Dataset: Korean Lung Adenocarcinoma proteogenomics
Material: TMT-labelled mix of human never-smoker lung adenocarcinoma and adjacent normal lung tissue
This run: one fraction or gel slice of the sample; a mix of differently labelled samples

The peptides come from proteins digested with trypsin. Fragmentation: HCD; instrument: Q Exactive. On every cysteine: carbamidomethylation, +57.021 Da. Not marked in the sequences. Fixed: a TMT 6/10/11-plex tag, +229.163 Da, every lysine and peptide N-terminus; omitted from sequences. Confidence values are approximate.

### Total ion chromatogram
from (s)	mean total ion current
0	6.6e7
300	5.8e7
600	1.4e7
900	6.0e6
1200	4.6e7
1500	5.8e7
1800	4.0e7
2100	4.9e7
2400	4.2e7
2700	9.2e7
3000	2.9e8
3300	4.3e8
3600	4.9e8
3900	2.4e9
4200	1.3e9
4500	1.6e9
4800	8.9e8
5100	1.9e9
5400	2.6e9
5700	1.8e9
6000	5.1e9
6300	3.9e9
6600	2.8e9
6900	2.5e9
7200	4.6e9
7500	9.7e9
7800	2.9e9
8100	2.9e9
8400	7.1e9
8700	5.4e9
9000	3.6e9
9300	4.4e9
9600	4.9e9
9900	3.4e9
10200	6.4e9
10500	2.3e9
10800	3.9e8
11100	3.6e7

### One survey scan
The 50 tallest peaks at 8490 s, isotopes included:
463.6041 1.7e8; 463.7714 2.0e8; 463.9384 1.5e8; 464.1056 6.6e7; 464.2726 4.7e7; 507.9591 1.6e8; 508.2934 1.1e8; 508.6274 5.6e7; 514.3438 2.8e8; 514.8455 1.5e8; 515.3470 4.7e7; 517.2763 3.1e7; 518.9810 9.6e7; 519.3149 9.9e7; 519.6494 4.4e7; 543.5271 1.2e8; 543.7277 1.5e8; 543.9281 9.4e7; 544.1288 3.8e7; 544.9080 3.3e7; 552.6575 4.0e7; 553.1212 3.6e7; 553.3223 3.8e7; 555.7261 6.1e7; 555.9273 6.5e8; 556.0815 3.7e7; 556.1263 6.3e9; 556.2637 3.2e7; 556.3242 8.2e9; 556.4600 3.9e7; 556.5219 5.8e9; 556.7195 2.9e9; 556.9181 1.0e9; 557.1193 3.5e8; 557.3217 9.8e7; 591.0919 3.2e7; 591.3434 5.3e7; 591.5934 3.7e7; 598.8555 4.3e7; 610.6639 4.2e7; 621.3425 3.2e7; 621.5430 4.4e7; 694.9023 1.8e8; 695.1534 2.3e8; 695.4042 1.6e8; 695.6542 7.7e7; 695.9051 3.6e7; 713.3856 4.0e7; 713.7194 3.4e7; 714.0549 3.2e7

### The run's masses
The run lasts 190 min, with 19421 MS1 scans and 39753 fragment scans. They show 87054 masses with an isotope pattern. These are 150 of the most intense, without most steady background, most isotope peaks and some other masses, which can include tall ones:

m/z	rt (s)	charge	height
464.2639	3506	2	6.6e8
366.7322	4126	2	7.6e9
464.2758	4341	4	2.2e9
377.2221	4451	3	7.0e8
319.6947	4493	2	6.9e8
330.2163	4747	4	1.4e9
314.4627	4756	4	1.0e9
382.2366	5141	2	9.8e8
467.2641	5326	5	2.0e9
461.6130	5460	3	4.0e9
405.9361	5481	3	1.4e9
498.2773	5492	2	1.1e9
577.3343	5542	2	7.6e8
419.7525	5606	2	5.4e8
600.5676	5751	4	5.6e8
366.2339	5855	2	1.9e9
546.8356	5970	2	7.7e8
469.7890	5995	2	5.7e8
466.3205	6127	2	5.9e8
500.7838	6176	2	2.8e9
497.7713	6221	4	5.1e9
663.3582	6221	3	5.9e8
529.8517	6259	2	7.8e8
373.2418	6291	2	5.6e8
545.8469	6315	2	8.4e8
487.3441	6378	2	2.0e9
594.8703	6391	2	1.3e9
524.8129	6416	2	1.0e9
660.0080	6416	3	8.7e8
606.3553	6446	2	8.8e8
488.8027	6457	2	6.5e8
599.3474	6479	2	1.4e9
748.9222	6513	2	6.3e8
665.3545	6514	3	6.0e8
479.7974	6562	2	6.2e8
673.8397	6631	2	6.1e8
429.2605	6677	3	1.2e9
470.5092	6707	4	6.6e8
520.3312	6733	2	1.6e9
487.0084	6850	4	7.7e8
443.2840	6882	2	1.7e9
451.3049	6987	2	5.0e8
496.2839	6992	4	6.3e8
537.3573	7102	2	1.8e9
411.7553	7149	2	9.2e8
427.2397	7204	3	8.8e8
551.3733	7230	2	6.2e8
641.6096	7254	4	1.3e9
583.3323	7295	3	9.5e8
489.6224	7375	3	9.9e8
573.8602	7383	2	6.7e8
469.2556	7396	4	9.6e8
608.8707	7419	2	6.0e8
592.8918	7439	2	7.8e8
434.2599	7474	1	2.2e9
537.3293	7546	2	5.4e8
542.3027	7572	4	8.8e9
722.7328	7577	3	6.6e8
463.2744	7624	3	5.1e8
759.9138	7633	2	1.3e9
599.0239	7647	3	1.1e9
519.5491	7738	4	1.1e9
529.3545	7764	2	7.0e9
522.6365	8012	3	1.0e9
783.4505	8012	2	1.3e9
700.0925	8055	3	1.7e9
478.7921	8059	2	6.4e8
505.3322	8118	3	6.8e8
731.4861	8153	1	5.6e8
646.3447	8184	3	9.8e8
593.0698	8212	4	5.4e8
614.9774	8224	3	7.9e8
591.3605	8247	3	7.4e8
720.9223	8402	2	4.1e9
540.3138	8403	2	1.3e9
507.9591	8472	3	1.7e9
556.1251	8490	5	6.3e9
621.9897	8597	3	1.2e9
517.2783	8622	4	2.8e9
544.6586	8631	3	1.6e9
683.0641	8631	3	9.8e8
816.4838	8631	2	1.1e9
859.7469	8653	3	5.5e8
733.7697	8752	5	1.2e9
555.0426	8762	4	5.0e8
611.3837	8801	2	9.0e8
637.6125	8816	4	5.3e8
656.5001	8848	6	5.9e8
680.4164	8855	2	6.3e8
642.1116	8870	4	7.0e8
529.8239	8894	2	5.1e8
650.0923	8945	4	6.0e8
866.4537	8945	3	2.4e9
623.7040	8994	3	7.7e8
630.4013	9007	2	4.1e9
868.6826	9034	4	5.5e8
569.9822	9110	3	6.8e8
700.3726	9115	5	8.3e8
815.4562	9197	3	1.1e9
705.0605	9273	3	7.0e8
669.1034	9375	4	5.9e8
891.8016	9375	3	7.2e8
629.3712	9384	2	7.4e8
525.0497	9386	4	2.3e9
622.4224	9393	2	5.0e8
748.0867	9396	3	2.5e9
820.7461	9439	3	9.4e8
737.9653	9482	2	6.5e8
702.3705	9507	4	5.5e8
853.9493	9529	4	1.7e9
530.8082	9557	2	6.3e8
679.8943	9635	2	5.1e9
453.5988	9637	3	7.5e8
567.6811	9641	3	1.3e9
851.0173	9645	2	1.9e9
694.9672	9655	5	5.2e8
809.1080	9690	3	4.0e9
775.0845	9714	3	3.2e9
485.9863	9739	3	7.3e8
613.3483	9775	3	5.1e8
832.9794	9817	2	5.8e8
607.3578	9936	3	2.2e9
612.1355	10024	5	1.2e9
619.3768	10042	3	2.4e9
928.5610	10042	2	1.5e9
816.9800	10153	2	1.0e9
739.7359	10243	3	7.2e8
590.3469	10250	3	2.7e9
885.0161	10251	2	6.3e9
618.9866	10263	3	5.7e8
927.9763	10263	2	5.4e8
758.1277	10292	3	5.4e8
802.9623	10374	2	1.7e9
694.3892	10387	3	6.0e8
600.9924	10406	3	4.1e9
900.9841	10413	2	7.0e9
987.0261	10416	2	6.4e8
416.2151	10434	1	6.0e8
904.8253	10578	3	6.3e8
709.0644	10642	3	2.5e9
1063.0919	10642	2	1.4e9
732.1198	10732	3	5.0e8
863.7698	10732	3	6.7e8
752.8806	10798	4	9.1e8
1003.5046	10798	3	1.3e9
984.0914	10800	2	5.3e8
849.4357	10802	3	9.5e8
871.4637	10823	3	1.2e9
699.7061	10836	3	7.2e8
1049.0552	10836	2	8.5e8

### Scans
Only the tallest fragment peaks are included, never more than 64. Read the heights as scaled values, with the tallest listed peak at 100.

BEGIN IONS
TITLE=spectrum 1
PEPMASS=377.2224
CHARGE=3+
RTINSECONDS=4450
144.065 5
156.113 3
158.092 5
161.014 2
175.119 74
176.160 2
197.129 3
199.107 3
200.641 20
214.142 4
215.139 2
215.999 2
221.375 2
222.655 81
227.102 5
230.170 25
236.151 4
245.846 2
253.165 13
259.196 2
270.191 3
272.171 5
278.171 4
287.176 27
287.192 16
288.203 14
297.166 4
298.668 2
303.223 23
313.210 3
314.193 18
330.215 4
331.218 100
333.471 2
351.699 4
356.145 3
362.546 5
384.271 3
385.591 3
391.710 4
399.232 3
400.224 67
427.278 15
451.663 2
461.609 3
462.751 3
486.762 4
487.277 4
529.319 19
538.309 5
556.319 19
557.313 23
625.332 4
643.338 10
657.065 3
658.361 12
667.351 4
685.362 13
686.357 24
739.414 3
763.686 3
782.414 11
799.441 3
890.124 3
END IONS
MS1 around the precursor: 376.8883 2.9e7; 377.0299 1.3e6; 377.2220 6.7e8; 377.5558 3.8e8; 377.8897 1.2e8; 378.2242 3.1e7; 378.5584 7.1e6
Candidates:
1) TPEEIRR: medium
2) TPEELRR: very low
3) TPERELR: very low
Protein: Annexin A4 (ANXA4, P09525) (or a close relative)
Matched peaks, assuming the first:
331.218: b_1
222.655: y_3(2+)
175.119: y_1
400.224: y_6(2+)
287.176: y_4(2+)
230.170: tag ion
686.357: b_4
557.313: b_3
303.223: a_1
556.319: y_4-NH3
529.319: a_3
314.193: y_2-NH3
427.278: y_3-NH3
685.362: y_5-NH3
658.361: a_4
782.414: y_6-NH3
158.092: y_1-NH3
227.102: int(PE)
625.332: int(PEEIR)
278.171: y_4-H2O(2+)
351.699: y_5(2+)
391.710: y_6-NH3(2+)
214.142: y_3-NH3(2+)
356.145: int(PEE)
270.191: int(IR)
199.107: int(PE-CO)
799.441: b_5
399.232: int(EIR)
313.210: y_2-H2O

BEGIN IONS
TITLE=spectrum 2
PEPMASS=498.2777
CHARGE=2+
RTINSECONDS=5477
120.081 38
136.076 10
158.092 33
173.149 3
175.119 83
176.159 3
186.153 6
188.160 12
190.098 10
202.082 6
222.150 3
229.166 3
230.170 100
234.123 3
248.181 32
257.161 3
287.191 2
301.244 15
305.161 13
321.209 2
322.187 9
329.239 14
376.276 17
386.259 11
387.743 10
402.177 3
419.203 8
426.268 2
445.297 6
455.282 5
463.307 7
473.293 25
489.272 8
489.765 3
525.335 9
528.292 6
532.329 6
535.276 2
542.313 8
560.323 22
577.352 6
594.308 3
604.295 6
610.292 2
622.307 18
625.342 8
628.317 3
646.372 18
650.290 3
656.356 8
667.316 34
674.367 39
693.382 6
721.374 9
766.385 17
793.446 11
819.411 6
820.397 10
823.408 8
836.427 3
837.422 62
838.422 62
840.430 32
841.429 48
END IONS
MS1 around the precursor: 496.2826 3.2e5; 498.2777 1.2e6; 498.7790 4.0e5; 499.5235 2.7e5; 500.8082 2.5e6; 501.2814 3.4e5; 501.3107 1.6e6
Candidates:
1) VGSSNFR: high
Protein: Keratin, type II cytoskeletal 8 (KRT8, P05787) (or a close relative)
Matched peaks:
230.170: tag ion
175.119: y_1
674.367: b_5
120.081: imm F
667.316: y_6
158.092: y_1-NH3
473.293: b_3
560.323: b_4
646.372: a_5
301.244: a_1
329.239: b_1
305.161: y_2-NH3
386.259: b_2
322.187: y_2
542.313: b_4-H2O
489.272: precursor-H2O(2+)
419.203: y_3-NH3
656.356: b_5-H2O
532.329: a_4
445.297: a_3
455.282: b_3-H2O
650.290: y_6-NH3
489.765: precursor-NH3(2+)
610.292: y_5

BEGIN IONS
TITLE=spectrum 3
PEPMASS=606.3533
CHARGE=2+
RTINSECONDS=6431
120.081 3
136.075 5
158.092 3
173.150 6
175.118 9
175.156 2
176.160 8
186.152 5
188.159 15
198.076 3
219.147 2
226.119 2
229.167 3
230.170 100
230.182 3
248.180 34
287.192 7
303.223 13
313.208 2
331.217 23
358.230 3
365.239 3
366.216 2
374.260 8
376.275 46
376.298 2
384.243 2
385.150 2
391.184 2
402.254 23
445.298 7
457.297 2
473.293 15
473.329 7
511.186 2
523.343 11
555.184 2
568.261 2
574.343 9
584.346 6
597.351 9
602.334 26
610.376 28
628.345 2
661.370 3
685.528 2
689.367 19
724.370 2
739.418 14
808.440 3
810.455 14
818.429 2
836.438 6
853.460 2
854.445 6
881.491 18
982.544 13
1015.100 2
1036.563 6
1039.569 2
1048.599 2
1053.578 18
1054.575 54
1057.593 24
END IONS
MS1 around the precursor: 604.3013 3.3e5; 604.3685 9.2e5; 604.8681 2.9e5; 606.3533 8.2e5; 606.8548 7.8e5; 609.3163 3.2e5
Candidates:
1) TAAESFK: high
Protein: Protein disulfide-isomerase (P4HB, P07237)
Matched peaks:
230.170: tag ion
376.275: y_1
610.376: y_3
602.334: b_4
331.217: b_1
402.254: b_2
689.367: b_5
881.491: y_6
473.293: b_3
810.455: y_5
739.418: y_4
303.223: a_1
523.343: y_2
597.351: precursor-H2O(2+)
574.343: a_4
374.260: a_2
445.298: a_3
836.438: b_6
808.440: a_6
120.081: imm F
661.370: a_5
818.429: b_6-H2O
384.243: b_2-H2O

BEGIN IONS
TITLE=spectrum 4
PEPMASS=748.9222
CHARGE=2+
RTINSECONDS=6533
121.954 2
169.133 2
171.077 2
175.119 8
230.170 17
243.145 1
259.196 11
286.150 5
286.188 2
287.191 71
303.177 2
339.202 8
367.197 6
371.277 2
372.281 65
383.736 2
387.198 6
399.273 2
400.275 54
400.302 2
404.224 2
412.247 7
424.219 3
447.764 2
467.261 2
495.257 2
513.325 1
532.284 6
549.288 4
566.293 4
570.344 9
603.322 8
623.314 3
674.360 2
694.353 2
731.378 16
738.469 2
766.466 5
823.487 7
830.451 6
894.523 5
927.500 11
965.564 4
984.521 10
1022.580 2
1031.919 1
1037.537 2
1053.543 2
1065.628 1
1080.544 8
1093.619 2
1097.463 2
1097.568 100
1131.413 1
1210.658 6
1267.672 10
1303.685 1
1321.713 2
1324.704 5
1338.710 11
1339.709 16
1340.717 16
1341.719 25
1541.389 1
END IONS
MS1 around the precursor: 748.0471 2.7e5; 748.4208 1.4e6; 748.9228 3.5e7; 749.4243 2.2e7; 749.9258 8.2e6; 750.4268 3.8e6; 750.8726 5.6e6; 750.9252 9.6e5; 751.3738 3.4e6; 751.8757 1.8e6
Candidates:
1) GIP[Oxidation]GPVGAAGATGAR: fairly high
Protein: Collagen alpha-2(I) chain (COL1A2, P08123)
Matched peaks:
1097.568: y_13
287.191: b_1
372.281: a_2
400.275: b_2
230.170: tag ion
731.378: y_9
259.196: a_1
927.500: y_11
984.521: y_12
570.344: b_4
175.119: y_1
603.322: y_7
1080.544: y_13-NH3
823.487: b_7
830.451: y_10
532.284: y_6
387.198: y_4-NH3
367.197: int(P[Oxidation]GPV)
1210.658: y_14
766.466: b_6
286.150: y_3-NH3
894.523: b_8
549.288: y_13(2+)
965.564: b_9
424.219: int(P[Oxidation]GPVG)
495.257: int(P[Oxidation]GPVGA)
674.360: y_8
738.469: a_6
303.177: y_3
1093.619: b_11
1022.580: b_10
171.077: int(P[Oxidation]G)
404.224: y_4
1065.628: a_11
513.325: b_3

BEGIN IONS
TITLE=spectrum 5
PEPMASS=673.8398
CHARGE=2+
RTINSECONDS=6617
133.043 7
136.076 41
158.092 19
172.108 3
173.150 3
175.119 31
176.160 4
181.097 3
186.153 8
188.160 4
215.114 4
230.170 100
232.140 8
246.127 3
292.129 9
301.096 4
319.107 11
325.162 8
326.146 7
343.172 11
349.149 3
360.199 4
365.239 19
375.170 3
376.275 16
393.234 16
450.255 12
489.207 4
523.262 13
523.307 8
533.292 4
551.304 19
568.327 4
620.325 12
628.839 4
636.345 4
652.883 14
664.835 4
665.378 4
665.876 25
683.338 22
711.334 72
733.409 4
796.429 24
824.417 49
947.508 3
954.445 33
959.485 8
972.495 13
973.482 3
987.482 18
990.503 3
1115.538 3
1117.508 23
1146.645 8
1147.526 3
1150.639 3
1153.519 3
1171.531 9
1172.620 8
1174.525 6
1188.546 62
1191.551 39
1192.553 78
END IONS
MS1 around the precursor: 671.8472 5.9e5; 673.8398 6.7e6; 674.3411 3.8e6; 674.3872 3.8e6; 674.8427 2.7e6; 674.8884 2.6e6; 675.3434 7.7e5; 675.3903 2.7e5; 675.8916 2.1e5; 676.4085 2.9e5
Candidates:
1) YGTCIYQGR: high
Protein: Neutrophil defensin 3 (DEFA3, P59666) (or a close relative)
Matched peaks:
230.170: tag ion
711.334: b_4
824.417: b_5
136.076: imm Y
954.445: y_8
175.119: y_1
683.338: a_4
551.304: b_3
158.092: y_1-NH3
365.239: a_1
987.482: b_6
393.234: b_1
523.262: y_4
450.255: b_2
319.107: int(GTC)
343.172: y_3-NH3
959.485: a_6
523.307: a_3
232.140: y_2
133.043: imm C(cam)
533.292: b_3-H2O
301.096: int(GTC-H2O)
636.345: y_5
215.114: y_2-NH3
360.199: y_3
664.835: precursor-H2O(2+)
1115.538: b_7
349.149: int(YQG)
375.170: int(TCI)

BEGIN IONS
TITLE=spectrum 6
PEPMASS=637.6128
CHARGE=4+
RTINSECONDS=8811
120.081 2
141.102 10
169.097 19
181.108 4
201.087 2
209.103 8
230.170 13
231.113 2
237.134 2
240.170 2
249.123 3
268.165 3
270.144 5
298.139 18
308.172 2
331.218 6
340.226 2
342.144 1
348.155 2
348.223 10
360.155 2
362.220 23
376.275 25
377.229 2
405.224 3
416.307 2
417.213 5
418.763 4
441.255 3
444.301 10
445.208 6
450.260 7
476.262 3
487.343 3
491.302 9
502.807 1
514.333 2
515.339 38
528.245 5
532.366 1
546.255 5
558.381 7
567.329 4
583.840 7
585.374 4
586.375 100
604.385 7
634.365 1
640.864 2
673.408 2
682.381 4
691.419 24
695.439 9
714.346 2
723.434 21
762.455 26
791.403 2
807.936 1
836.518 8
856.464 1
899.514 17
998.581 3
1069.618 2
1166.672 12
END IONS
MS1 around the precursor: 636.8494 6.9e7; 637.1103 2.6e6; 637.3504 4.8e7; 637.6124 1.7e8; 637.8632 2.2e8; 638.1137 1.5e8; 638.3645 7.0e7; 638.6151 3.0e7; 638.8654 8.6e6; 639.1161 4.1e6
Candidates:
1) TLAAHLPAEFTPAVHASLDK: high
Protein: Hemoglobin subunit alpha (HBA1, P69905) (or a close relative)
Matched peaks:
586.375: b_4
515.339: b_3
762.455: y_5
376.275: y_1
691.419: y_4
362.220: b_5(2+)
723.434: b_5
169.097: int(PA)
298.139: int(PAE)
899.514: y_6
230.170: tag ion
1166.672: y_9
444.301: b_2
141.102: int(PA-CO)
695.439: a_5
491.302: y_2
836.518: b_6
209.103: int(AH)
583.840: y_9(2+)
450.260: y_6(2+)
604.385: y_3
558.381: a_4
445.208: int(PAEF)
331.218: b_1
270.144: int(TPA)
546.255: int(PAEFT)
417.213: int(FTPA)
418.763: b_6(2+)
181.108: int(AH-CO)
567.329: b_9(2+)
682.381: b_11-H2O(2+)
405.224: int(PAVH)
268.165: int(PAV)
249.123: int(FT)
998.581: y_7
441.255: y_6-H2O(2+)
487.343: a_3
476.262: int(PAVHA)
120.081: imm F
201.087: int(AE)
237.134: int(VH)
1069.618: y_8
231.113: int(FT-H2O)
416.307: a_2
640.864: b_10(2+)
348.155: int(AEF)
673.408: y_4-H2O
308.172: int(AVH)
807.936: y_13(2+)
502.807: b_8(2+)
634.365: y_10(2+)
856.464: y_14(2+)

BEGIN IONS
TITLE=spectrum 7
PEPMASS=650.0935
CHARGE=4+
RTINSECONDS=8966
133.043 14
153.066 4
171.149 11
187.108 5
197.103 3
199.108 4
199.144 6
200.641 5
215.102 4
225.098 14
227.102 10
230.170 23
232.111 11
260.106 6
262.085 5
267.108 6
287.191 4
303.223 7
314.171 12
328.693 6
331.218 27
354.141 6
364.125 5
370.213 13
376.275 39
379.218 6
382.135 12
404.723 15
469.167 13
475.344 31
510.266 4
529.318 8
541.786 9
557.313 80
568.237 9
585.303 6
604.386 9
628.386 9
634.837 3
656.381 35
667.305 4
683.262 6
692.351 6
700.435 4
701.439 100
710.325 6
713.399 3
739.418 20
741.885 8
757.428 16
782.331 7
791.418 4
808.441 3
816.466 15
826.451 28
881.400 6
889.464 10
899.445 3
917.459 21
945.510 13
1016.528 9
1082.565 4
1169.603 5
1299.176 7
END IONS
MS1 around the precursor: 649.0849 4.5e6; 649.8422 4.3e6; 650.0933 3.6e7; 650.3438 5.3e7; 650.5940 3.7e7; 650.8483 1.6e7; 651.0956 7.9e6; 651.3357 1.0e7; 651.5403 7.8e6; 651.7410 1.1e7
Candidates:
1) TPEVTCVVVDVSHEDPEVK: high
Protein: Immunoglobulin gamma-1 heavy chain (P0DOX5) (or a close relative)
Matched peaks:
701.439: y_4
557.313: b_3
376.275: y_1
656.381: b_4
475.344: y_2
331.218: b_1
230.170: tag ion
917.459: b_6
739.418: b_5-H2O
757.428: b_5
816.466: y_5
225.098: int(SH)
133.043: imm C(cam)
945.510: y_6
469.167: int(SHED)
314.171: int(VVD)
382.135: int(HED)
171.149: int(VV-CO)
232.111: int(CV-CO)
227.102: int(PE)
889.464: a_6
604.386: y_3
541.786: y_7(2+)
1016.528: b_7
628.386: a_4
529.318: a_3
741.885: y_11(2+)
303.223: a_1
1299.176: precursor(2+)
267.108: int(HE)
199.144: int(VV)
692.351: y_10(2+)
354.141: int(SHE)
585.303: y_8(2+)
260.106: int(CV)
1169.603: y_8
364.125: int(HED-H2O)
187.108: int(VS)
262.085: int(TC)
791.418: y_12(2+)
1082.565: y_7
199.108: int(PE-CO)
215.102: int(VD)
634.837: y_9(2+)
197.103: int(SH-CO)
899.445: b_6-H2O

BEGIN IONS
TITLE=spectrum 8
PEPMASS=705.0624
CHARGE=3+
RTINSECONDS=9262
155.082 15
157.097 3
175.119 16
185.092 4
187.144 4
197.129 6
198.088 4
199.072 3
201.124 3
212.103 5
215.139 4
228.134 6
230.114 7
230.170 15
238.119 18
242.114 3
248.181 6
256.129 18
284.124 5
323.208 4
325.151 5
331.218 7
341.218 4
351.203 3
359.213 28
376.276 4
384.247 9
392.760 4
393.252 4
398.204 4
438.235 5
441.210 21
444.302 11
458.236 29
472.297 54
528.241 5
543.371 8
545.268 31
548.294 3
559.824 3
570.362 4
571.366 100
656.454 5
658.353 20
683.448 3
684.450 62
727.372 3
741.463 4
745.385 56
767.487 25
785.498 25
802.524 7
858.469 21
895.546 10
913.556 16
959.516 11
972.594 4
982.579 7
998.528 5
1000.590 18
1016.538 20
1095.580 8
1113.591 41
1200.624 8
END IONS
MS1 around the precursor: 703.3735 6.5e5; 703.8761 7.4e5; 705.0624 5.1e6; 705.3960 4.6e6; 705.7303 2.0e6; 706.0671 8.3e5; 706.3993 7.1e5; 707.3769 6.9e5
Candidates:
1) EIVLTQSPGTLSLSPGER: high
Protein: Immunoglobulin kappa variable 3-20 (IGKV3-20, P01619)
Matched peaks:
571.366: b_3
684.450: b_4
745.385: y_7
472.297: b_2
1113.591: y_11
545.268: y_5
458.236: y_4
359.213: b_1
785.498: b_5
767.487: b_5-H2O
441.210: y_4-NH3
858.469: y_8
658.353: y_6
1016.538: y_10
238.119: int(PGT-H2O)
256.129: int(PGT)
1000.590: b_7
175.119: y_1
913.556: b_6
155.082: int(PG)
230.170: tag ion
959.516: y_9
444.302: a_2
895.546: b_6-H2O
1200.624: y_12
543.371: a_3
1095.580: y_11-H2O
230.114: int(TQ)
982.579: b_7-H2O
331.218: a_1
197.129: int(LT-H2O)
998.528: y_10-H2O
212.103: int(TQ-H2O)
528.241: y_5-NH3
284.124: int(PGE)
656.454: a_4
187.144: int(LT-CO)
185.092: int(SP)
972.594: a_7
215.139: int(LT)
727.372: y_7-H2O
242.114: int(SPG)
548.294: y_11-H2O(2+)
201.124: int(LS)
157.097: int(SP-CO)

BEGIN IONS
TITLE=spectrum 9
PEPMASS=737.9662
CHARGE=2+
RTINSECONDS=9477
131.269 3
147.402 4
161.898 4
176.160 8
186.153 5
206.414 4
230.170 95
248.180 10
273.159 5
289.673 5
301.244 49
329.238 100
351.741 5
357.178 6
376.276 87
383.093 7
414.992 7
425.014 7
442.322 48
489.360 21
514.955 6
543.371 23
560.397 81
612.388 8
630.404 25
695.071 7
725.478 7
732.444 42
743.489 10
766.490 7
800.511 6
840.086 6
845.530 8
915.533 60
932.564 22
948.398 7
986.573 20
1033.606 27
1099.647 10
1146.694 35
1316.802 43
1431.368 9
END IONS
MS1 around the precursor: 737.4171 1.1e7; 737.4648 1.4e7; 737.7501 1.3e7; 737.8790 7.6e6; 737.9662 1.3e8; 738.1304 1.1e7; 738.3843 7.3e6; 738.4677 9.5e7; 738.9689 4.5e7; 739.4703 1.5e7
Candidates:
1) VLTSLGDAIK: high
Protein: Hemoglobin subunit gamma-2 (HBG2, P69892) (or a close relative)
Matched peaks:
329.238: b_1
230.170: tag ion
376.276: y_1
560.397: y_3
915.533: b_7
301.244: a_1
442.322: b_2
732.444: y_5
1146.694: y_9
1033.606: y_8
630.404: b_4
543.371: b_3
932.564: y_7
489.360: y_2
986.573: b_8
1099.647: b_9
743.489: b_5
845.530: y_6
612.388: b_4-H2O
725.478: b_5-H2O
800.511: b_6
357.178: int(LGDA)

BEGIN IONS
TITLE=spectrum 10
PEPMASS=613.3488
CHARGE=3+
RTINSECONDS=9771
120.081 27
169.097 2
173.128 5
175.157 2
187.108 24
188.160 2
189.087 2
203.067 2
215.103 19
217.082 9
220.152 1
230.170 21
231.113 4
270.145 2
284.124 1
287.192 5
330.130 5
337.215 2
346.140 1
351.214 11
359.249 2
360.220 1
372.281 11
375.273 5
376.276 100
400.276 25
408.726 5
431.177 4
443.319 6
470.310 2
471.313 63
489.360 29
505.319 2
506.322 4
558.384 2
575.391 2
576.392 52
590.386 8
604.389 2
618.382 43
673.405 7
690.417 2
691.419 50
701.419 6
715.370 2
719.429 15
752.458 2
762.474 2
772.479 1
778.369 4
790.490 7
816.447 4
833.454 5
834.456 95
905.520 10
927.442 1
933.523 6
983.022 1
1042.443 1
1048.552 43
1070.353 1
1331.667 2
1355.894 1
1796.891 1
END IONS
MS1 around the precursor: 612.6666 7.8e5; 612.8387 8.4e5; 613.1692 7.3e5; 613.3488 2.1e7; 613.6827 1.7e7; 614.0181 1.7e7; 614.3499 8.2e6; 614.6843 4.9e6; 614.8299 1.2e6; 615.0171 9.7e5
Candidates:
1) GLAFTDVDVDSIK: high
Protein: Fibronectin (FN1, P02751)
Matched peaks:
376.276: y_1
834.456: b_6
471.313: b_3
576.392: y_3
691.419: y_4
1048.552: b_8
618.382: b_4
489.360: y_2
120.081: imm F
400.276: b_2
187.108: int(DV-CO)
230.170: tag ion
215.103: int(DV)
719.429: b_5
372.281: a_2
905.520: y_6
217.082: int(TD)
590.386: a_4
673.405: y_4-H2O
790.490: y_5
933.523: b_7
443.319: a_3
701.419: b_5-H2O
330.130: int(DVD)
287.192: b_1
816.447: b_6-H2O
431.177: int(TDVD)
1331.667: b_11-H2O
203.067: int(DS)
359.249: y_1-NH3
558.384: y_3-H2O
189.087: int(TD-CO)
772.479: y_5-H2O

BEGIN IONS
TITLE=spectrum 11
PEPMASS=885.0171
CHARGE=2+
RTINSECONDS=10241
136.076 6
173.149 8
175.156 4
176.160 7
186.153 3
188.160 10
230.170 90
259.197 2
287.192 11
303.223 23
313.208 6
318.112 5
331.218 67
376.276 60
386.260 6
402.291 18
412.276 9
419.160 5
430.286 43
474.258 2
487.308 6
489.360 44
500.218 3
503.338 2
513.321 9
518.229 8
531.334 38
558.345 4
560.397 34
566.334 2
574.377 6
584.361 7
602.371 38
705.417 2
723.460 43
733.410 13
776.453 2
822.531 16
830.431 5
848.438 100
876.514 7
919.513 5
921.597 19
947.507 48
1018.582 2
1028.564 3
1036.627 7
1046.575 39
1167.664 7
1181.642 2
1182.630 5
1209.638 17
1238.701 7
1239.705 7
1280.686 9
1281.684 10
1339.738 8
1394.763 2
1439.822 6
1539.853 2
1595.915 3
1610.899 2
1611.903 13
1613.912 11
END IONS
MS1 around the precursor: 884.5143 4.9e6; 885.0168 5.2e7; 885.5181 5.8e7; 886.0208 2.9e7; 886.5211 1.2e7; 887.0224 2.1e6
Candidates:
1) TVTAMDVVYALK: high
Protein: Histone H4 (H4C1, P62805)
Matched peaks:
848.438: b_6
230.170: tag ion
331.218: b_1
376.276: y_1
947.507: b_7
489.360: y_2
430.286: b_2
723.460: y_4
1046.575: b_8
531.334: b_3
602.371: b_4
560.397: y_3
303.223: a_1
921.597: y_6
402.291: a_2
1209.638: b_9
822.531: y_5
733.410: b_5
1281.684: b_10 iso1
1280.686: b_10
513.321: b_3-H2O
412.276: b_2-H2O
1339.738: y_10
1036.627: y_7
584.361: b_4-H2O
1167.664: y_8
1239.705: y_9 iso1
1238.701: y_9
574.377: a_4
136.076: imm Y
419.160: int(TAMD)
830.431: b_6-H2O
318.112: int(AMD)
919.513: a_7
1028.564: b_8-H2O
705.417: a_5
503.338: a_3
1018.582: a_8
1181.642: a_9

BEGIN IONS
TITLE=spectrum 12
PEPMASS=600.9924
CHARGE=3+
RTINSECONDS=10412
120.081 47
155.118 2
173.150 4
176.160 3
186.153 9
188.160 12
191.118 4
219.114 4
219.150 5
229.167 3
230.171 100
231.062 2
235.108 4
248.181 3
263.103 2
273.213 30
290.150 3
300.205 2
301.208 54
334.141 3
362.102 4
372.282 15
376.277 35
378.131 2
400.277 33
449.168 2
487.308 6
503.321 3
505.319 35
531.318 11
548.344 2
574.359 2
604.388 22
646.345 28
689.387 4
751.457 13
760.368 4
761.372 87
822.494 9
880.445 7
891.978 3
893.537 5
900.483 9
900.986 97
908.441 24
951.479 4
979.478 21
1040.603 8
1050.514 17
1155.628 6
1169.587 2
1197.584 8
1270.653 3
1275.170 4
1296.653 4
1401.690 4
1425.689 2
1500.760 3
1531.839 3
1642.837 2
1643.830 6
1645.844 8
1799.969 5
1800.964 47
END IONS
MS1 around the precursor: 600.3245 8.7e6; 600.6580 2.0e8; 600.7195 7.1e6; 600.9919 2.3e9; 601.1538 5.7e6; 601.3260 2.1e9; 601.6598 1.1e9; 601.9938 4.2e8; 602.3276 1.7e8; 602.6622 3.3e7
Candidates:
1) AVMDDFAAFVEK: high
Protein: Albumin (ALB, P02768)
Matched peaks:
230.171: tag ion
900.986: precursor(2+)
761.372: b_5
301.208: b_1
120.081: imm F
1800.964: precursor
505.319: y_2
376.277: y_1
400.277: b_2
273.213: a_1
646.345: b_4
908.441: b_6
604.388: y_3
979.478: b_7
1050.514: b_8
372.282: a_2
751.457: y_4
531.318: b_3
822.494: y_5
1040.603: y_7
1197.584: b_9
880.445: a_6
1155.628: y_8
487.308: y_2-H2O
893.537: y_6
235.108: int(DF-CO)
1401.690: y_10
1296.653: b_10
362.102: int(MDD)
191.118: int(FA-CO)
951.479: a_7
219.114: int(FA)
1270.653: y_9
1500.760: y_11
290.150: int(FAA)
334.141: int(DFA)
503.321: a_3
378.131: int(DDF)
1169.587: a_9
1425.689: b_11
263.103: int(DF)
449.168: int(DDFA)
231.062: int(DD)

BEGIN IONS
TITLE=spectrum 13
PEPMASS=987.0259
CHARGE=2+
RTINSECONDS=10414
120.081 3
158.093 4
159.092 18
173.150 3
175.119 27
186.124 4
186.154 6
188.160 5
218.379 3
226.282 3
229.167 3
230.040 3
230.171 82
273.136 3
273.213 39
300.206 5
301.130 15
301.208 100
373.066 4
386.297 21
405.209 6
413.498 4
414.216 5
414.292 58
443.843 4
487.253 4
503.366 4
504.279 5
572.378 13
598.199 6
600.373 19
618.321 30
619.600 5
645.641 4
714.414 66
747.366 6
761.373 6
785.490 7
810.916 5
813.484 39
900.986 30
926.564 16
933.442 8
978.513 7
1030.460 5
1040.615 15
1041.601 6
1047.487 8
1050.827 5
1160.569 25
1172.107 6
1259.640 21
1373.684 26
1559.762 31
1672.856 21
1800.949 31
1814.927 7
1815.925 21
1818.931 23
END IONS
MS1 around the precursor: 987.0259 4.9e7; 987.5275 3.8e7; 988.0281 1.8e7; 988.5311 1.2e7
Candidates:
1) AIWNVINWENVTER: high
Protein: Superoxide dismutase [Mn], mitochondrial (SOD2, P04179)
Matched peaks:
301.208: b_1
230.171: tag ion
714.414: b_4
414.292: b_2
813.484: b_5
273.213: a_1
1559.762: y_12
618.321: y_5
175.119: y_1
1373.684: y_11
1160.569: y_9
386.297: a_2
1672.856: y_13
1259.640: y_10
600.373: b_3
159.092: imm W
926.564: b_6
301.130: int(WN)
1040.615: b_7
572.378: a_3
1047.487: y_8
933.442: y_7
785.490: a_5
978.513: precursor-NH3(2+)
405.209: y_3
747.366: y_6
504.279: y_4
1030.460: y_8-NH3
414.216: int(IWN)
487.253: y_4-NH3
158.093: y_1-NH3
273.136: int(WN-CO)

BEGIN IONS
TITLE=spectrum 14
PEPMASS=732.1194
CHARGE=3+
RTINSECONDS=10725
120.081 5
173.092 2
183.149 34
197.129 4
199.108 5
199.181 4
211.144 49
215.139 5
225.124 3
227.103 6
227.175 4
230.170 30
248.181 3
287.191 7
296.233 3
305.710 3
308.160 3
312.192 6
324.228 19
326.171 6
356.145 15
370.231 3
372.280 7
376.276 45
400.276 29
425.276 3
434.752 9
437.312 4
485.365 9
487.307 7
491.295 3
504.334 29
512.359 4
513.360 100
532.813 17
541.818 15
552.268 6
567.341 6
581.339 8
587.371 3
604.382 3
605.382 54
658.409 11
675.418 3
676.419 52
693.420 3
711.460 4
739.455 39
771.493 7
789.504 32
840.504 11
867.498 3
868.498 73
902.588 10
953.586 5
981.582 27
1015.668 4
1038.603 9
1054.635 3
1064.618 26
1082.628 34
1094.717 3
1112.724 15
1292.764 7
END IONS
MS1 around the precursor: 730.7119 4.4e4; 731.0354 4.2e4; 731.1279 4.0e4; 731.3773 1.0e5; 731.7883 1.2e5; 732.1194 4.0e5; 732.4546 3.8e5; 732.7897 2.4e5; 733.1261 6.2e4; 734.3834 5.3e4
Candidates:
1) GLLPEELTPLILATQK: high
Protein: Electron transfer flavoprotein subunit alpha, mitochondrial (ETFA, P13804)
Matched peaks:
513.360: b_3
868.498: b_6
605.382: y_3
676.419: y_4
211.144: int(LP)
376.276: y_1
739.455: b_5
183.149: int(LP-CO)
1082.628: b_8
789.504: y_5
230.170: tag ion
504.334: y_2
400.276: b_2
981.582: b_7
1064.618: b_8-H2O
324.228: int(LLP)
356.145: int(PEE)
1112.724: y_8
658.409: y_4-H2O
840.504: a_6
902.588: y_6
485.365: a_3
287.191: b_1
771.493: y_5-H2O
1292.764: b_10
372.280: a_2
487.307: y_2-NH3
312.192: int(LTP)
227.103: int(PE)
199.108: int(TP)
215.139: int(LT)
953.586: a_7
1015.668: y_7
199.181: int(LL-CO)
711.460: a_5
227.175: int(LL)
437.312: int(PLIL)
197.129: int(LT-H2O)
587.371: y_3-H2O
1054.635: a_8
1094.717: y_8-H2O
425.276: int(LTPL)
173.092: int(AT)

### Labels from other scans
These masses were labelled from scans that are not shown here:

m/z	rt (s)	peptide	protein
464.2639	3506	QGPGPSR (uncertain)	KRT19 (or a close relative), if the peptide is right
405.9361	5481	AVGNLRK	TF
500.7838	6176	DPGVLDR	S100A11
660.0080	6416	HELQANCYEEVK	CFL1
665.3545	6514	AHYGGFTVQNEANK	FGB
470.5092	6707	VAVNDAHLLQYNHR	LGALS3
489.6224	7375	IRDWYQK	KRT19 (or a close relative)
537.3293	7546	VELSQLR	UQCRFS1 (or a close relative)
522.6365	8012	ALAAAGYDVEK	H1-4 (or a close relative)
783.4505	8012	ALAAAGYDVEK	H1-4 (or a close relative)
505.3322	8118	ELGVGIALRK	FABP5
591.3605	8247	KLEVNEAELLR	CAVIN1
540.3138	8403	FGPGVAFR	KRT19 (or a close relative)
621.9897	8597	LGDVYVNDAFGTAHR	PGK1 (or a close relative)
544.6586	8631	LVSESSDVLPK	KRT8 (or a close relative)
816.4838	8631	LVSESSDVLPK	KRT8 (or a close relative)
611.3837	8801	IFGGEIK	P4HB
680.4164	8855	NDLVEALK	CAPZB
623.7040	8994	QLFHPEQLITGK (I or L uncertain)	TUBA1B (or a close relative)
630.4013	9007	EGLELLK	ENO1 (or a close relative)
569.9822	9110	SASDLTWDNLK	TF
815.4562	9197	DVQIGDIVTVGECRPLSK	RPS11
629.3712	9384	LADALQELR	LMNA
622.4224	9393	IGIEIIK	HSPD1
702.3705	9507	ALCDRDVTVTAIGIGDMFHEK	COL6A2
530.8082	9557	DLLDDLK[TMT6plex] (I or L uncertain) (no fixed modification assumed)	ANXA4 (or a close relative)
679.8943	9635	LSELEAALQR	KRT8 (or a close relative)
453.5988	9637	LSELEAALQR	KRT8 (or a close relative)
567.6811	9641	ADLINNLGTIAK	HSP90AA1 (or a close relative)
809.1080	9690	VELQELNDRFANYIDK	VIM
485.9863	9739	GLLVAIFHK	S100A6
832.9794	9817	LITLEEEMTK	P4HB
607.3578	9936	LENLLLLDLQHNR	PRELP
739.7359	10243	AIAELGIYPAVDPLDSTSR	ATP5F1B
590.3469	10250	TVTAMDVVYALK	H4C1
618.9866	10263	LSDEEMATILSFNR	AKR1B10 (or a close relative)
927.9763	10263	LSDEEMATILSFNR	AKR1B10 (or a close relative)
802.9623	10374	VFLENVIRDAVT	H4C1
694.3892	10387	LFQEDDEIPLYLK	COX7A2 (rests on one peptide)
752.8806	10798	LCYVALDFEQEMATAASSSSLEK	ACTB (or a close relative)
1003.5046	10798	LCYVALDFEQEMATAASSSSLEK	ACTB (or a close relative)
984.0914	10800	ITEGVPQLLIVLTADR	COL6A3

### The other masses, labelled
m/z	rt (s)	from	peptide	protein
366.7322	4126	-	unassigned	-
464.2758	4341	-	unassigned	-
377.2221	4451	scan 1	TPEEIRR (I or L uncertain)	ANXA4 (or a close relative)
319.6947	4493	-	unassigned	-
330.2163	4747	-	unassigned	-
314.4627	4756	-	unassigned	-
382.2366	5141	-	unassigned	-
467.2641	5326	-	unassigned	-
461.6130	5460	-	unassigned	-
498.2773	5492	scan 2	VGSSNFR	KRT8 (or a close relative)
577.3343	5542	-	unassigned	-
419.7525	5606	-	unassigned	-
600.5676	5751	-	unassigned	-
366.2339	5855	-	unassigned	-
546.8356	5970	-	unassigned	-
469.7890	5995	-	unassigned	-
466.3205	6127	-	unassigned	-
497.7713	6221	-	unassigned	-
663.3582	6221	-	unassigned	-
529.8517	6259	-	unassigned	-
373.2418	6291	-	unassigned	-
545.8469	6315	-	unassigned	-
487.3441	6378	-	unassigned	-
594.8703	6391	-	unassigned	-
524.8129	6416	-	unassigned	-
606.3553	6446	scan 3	TAAESFK	P4HB
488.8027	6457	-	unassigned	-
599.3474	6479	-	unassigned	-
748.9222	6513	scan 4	GIP[Oxidation]GPVGAAGATGAR	COL1A2
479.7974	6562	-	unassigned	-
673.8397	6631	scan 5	YGTCIYQGR	DEFA3 (or a close relative)
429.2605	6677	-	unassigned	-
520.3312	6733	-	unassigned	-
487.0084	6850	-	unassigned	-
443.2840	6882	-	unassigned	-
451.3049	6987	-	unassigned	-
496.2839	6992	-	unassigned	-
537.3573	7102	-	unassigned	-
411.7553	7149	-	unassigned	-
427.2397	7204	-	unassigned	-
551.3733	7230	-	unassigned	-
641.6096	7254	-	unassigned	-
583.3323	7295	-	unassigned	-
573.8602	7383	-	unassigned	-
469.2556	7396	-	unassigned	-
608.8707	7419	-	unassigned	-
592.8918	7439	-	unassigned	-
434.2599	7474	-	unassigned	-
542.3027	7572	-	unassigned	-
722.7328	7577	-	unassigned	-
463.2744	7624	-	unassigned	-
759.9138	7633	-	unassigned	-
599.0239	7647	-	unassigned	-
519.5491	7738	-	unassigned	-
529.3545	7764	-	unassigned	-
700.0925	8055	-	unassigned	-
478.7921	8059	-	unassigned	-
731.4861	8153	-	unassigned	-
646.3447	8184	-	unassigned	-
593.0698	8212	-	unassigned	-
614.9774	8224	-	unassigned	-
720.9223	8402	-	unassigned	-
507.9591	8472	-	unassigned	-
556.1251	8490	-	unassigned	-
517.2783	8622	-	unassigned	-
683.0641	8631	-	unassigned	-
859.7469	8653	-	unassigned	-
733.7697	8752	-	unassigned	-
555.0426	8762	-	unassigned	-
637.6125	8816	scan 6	TLAAHLPAEFTPAVHASLDK	HBA1 (or a close relative)
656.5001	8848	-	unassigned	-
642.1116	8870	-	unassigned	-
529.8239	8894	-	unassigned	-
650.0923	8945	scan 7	TPEVTCVVVDVSHEDPEVK	Immunoglobulin gamma-1 heavy chain (P0DOX5) (or a close relative)
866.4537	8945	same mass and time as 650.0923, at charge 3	TPEVTCVVVDVSHEDPEVK	Immunoglobulin gamma-1 heavy chain (P0DOX5) (or a close relative)
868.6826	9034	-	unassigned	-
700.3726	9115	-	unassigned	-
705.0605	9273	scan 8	EIVLTQSPGTLSLSPGER	IGKV3-20
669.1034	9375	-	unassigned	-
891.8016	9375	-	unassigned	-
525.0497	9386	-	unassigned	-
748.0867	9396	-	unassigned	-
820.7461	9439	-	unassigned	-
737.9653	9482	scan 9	VLTSLGDAIK	HBG2 (or a close relative)
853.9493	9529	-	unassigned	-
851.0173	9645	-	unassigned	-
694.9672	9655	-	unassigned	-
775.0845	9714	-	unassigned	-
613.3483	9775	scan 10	GLAFTDVDVDSIK	FN1
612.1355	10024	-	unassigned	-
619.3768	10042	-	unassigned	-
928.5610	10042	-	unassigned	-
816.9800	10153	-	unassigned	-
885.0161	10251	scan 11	TVTAMDVVYALK	H4C1
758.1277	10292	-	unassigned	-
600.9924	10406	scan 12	AVMDDFAAFVEK	ALB
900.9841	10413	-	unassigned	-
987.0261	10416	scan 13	AIWNVINWENVTER	SOD2
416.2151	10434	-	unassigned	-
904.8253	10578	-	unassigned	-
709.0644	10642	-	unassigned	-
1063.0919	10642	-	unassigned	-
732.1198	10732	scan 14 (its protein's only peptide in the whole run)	GLLPEELTPLILATQK	ETFA (rests on one peptide)
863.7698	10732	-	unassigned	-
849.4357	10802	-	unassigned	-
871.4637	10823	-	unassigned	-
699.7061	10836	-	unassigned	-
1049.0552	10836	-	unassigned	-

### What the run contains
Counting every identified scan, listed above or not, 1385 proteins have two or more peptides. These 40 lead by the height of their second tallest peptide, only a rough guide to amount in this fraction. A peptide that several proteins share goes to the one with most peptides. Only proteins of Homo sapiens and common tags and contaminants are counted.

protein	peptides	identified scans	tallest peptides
Histone H4 (H4C1, P62805)	11	36	6.3e9 1.7e9 3.6e8
Keratin, type II cytoskeletal 8 (KRT8, P05787)	26	60	5.1e9 1.6e9 1.1e9
Keratin, type I cytoskeletal 19 (KRT19, P08727)	18	33	1.3e9 9.9e8 6.6e8
Actin, cytoplasmic 1 (ACTB, P60709)	28	60	2.3e9 9.1e8 7.8e8
Protein disulfide-isomerase (P4HB, P07237)	8	15	9.0e8 8.8e8 5.8e8
Serotransferrin (TF, P02787)	14	25	1.4e9 6.8e8 5.4e7
Alpha-enolase (ENO1, P06733)	19	40	4.1e9 6.5e8 1.3e8
Annexin A4 (ANXA4, P09525)	7	9	7.0e8 6.3e8 1.1e8
Hemoglobin subunit alpha (HBA1, P69905)	9	19	3.6e9 5.3e8 4.9e7
Histone H1.4 (H1-4, P10412) (or a close relative)	3	9	1.3e9 4.9e8 3.8e6
Collagen alpha-3(VI) chain (COL6A3, P12111)	35	50	5.3e8 4.6e8 3.4e8
Fibronectin (FN1, P02751)	26	39	5.1e8 4.6e8 2.2e8
Albumin (ALB, P02768)	58	125	4.1e9 4.4e8 4.1e8
Glyceraldehyde-3-phosphate dehydrogenase (GAPDH, P04406)	16	29	4.8e8 4.1e8 4.6e7
Phosphoglycerate kinase 1 (PGK1, P00558)	9	22	1.2e9 4.1e8 7.8e7
60 kDa heat shock protein, mitochondrial (HSPD1, P10809)	10	13	5.0e8 4.1e8 2.6e7
Aldo-keto reductase family 1 member B10 (AKR1B10, O60218)	4	7	5.7e8 4.1e8 4.7e6
Collagen alpha-2(VI) chain (COL6A2, P12110)	4	7	5.5e8 3.8e8 6.2e6
Hemoglobin subunit beta (HBB, P68871)	14	31	8.8e8 3.5e8 1.7e8
Cofilin-1 (CFL1, P23528)	7	14	8.7e8 3.4e8 2.8e7
Protein disulfide-isomerase A4 (PDIA4, P13667)	8	16	4.3e8 3.3e8 1.8e8
Prelamin-A/C (LMNA, P02545)	17	21	7.4e8 3.2e8 2.1e8
ATP synthase F(1) complex subunit beta, mitochondrial (ATP5F1B, P06576)	10	14	7.2e8 3.2e8 1.1e8
Myosin-9 (MYH9, P35579)	31	55	4.4e8 3.0e8 2.1e8
Glutaredoxin-1 (GLRX, P35754)	3	6	4.5e8 3.0e8 2.7e6
Moesin (MSN, P26038)	9	13	3.2e8 2.6e8 6.6e7
Plectin (PLEC, Q15149)	54	71	3.2e8 2.5e8 2.2e8
LIM and SH3 domain protein 1 (LASP1, Q14847)	6	7	2.7e8 2.5e8 1.2e7
Elongation factor 2 (EEF2, P13639)	14	21	3.3e8 2.1e8 1.1e8
Methanethiol oxidase (SELENBP1, Q13228)	5	8	2.7e8 2.1e8 1.4e8
Annexin A3 (ANXA3, P12429)	6	7	2.0e8 2.0e8 1.6e8
Vinculin (VCL, P18206)	9	14	2.2e8 1.9e8 1.8e8
Nucleolin (NCL, P19338)	3	3	2.3e8 1.9e8 2.7e6
Immunoglobulin gamma-1 heavy chain (P0DOX5)	11	23	6.0e8 1.8e8 1.3e8
Complement C3 (C3, P01024)	18	22	2.8e8 1.8e8 8.1e7
Filamin-A (FLNA, P21333)	17	27	3.1e8 1.7e8 1.1e8
Keratin, type II cytoskeletal 7 (KRT7, P08729)	16	20	3.0e8 1.7e8 1.1e8
Histone H3.1 (H3C1, P68431)	10	18	5.8e9 1.7e8 4.3e7
RNA-binding motif protein, X chromosome (RBMX, P38159)	7	9	2.7e8 1.7e8 6.8e6
Ferritin light chain (FTL, P02792)	7	8	3.8e8 1.7e8 1.1e8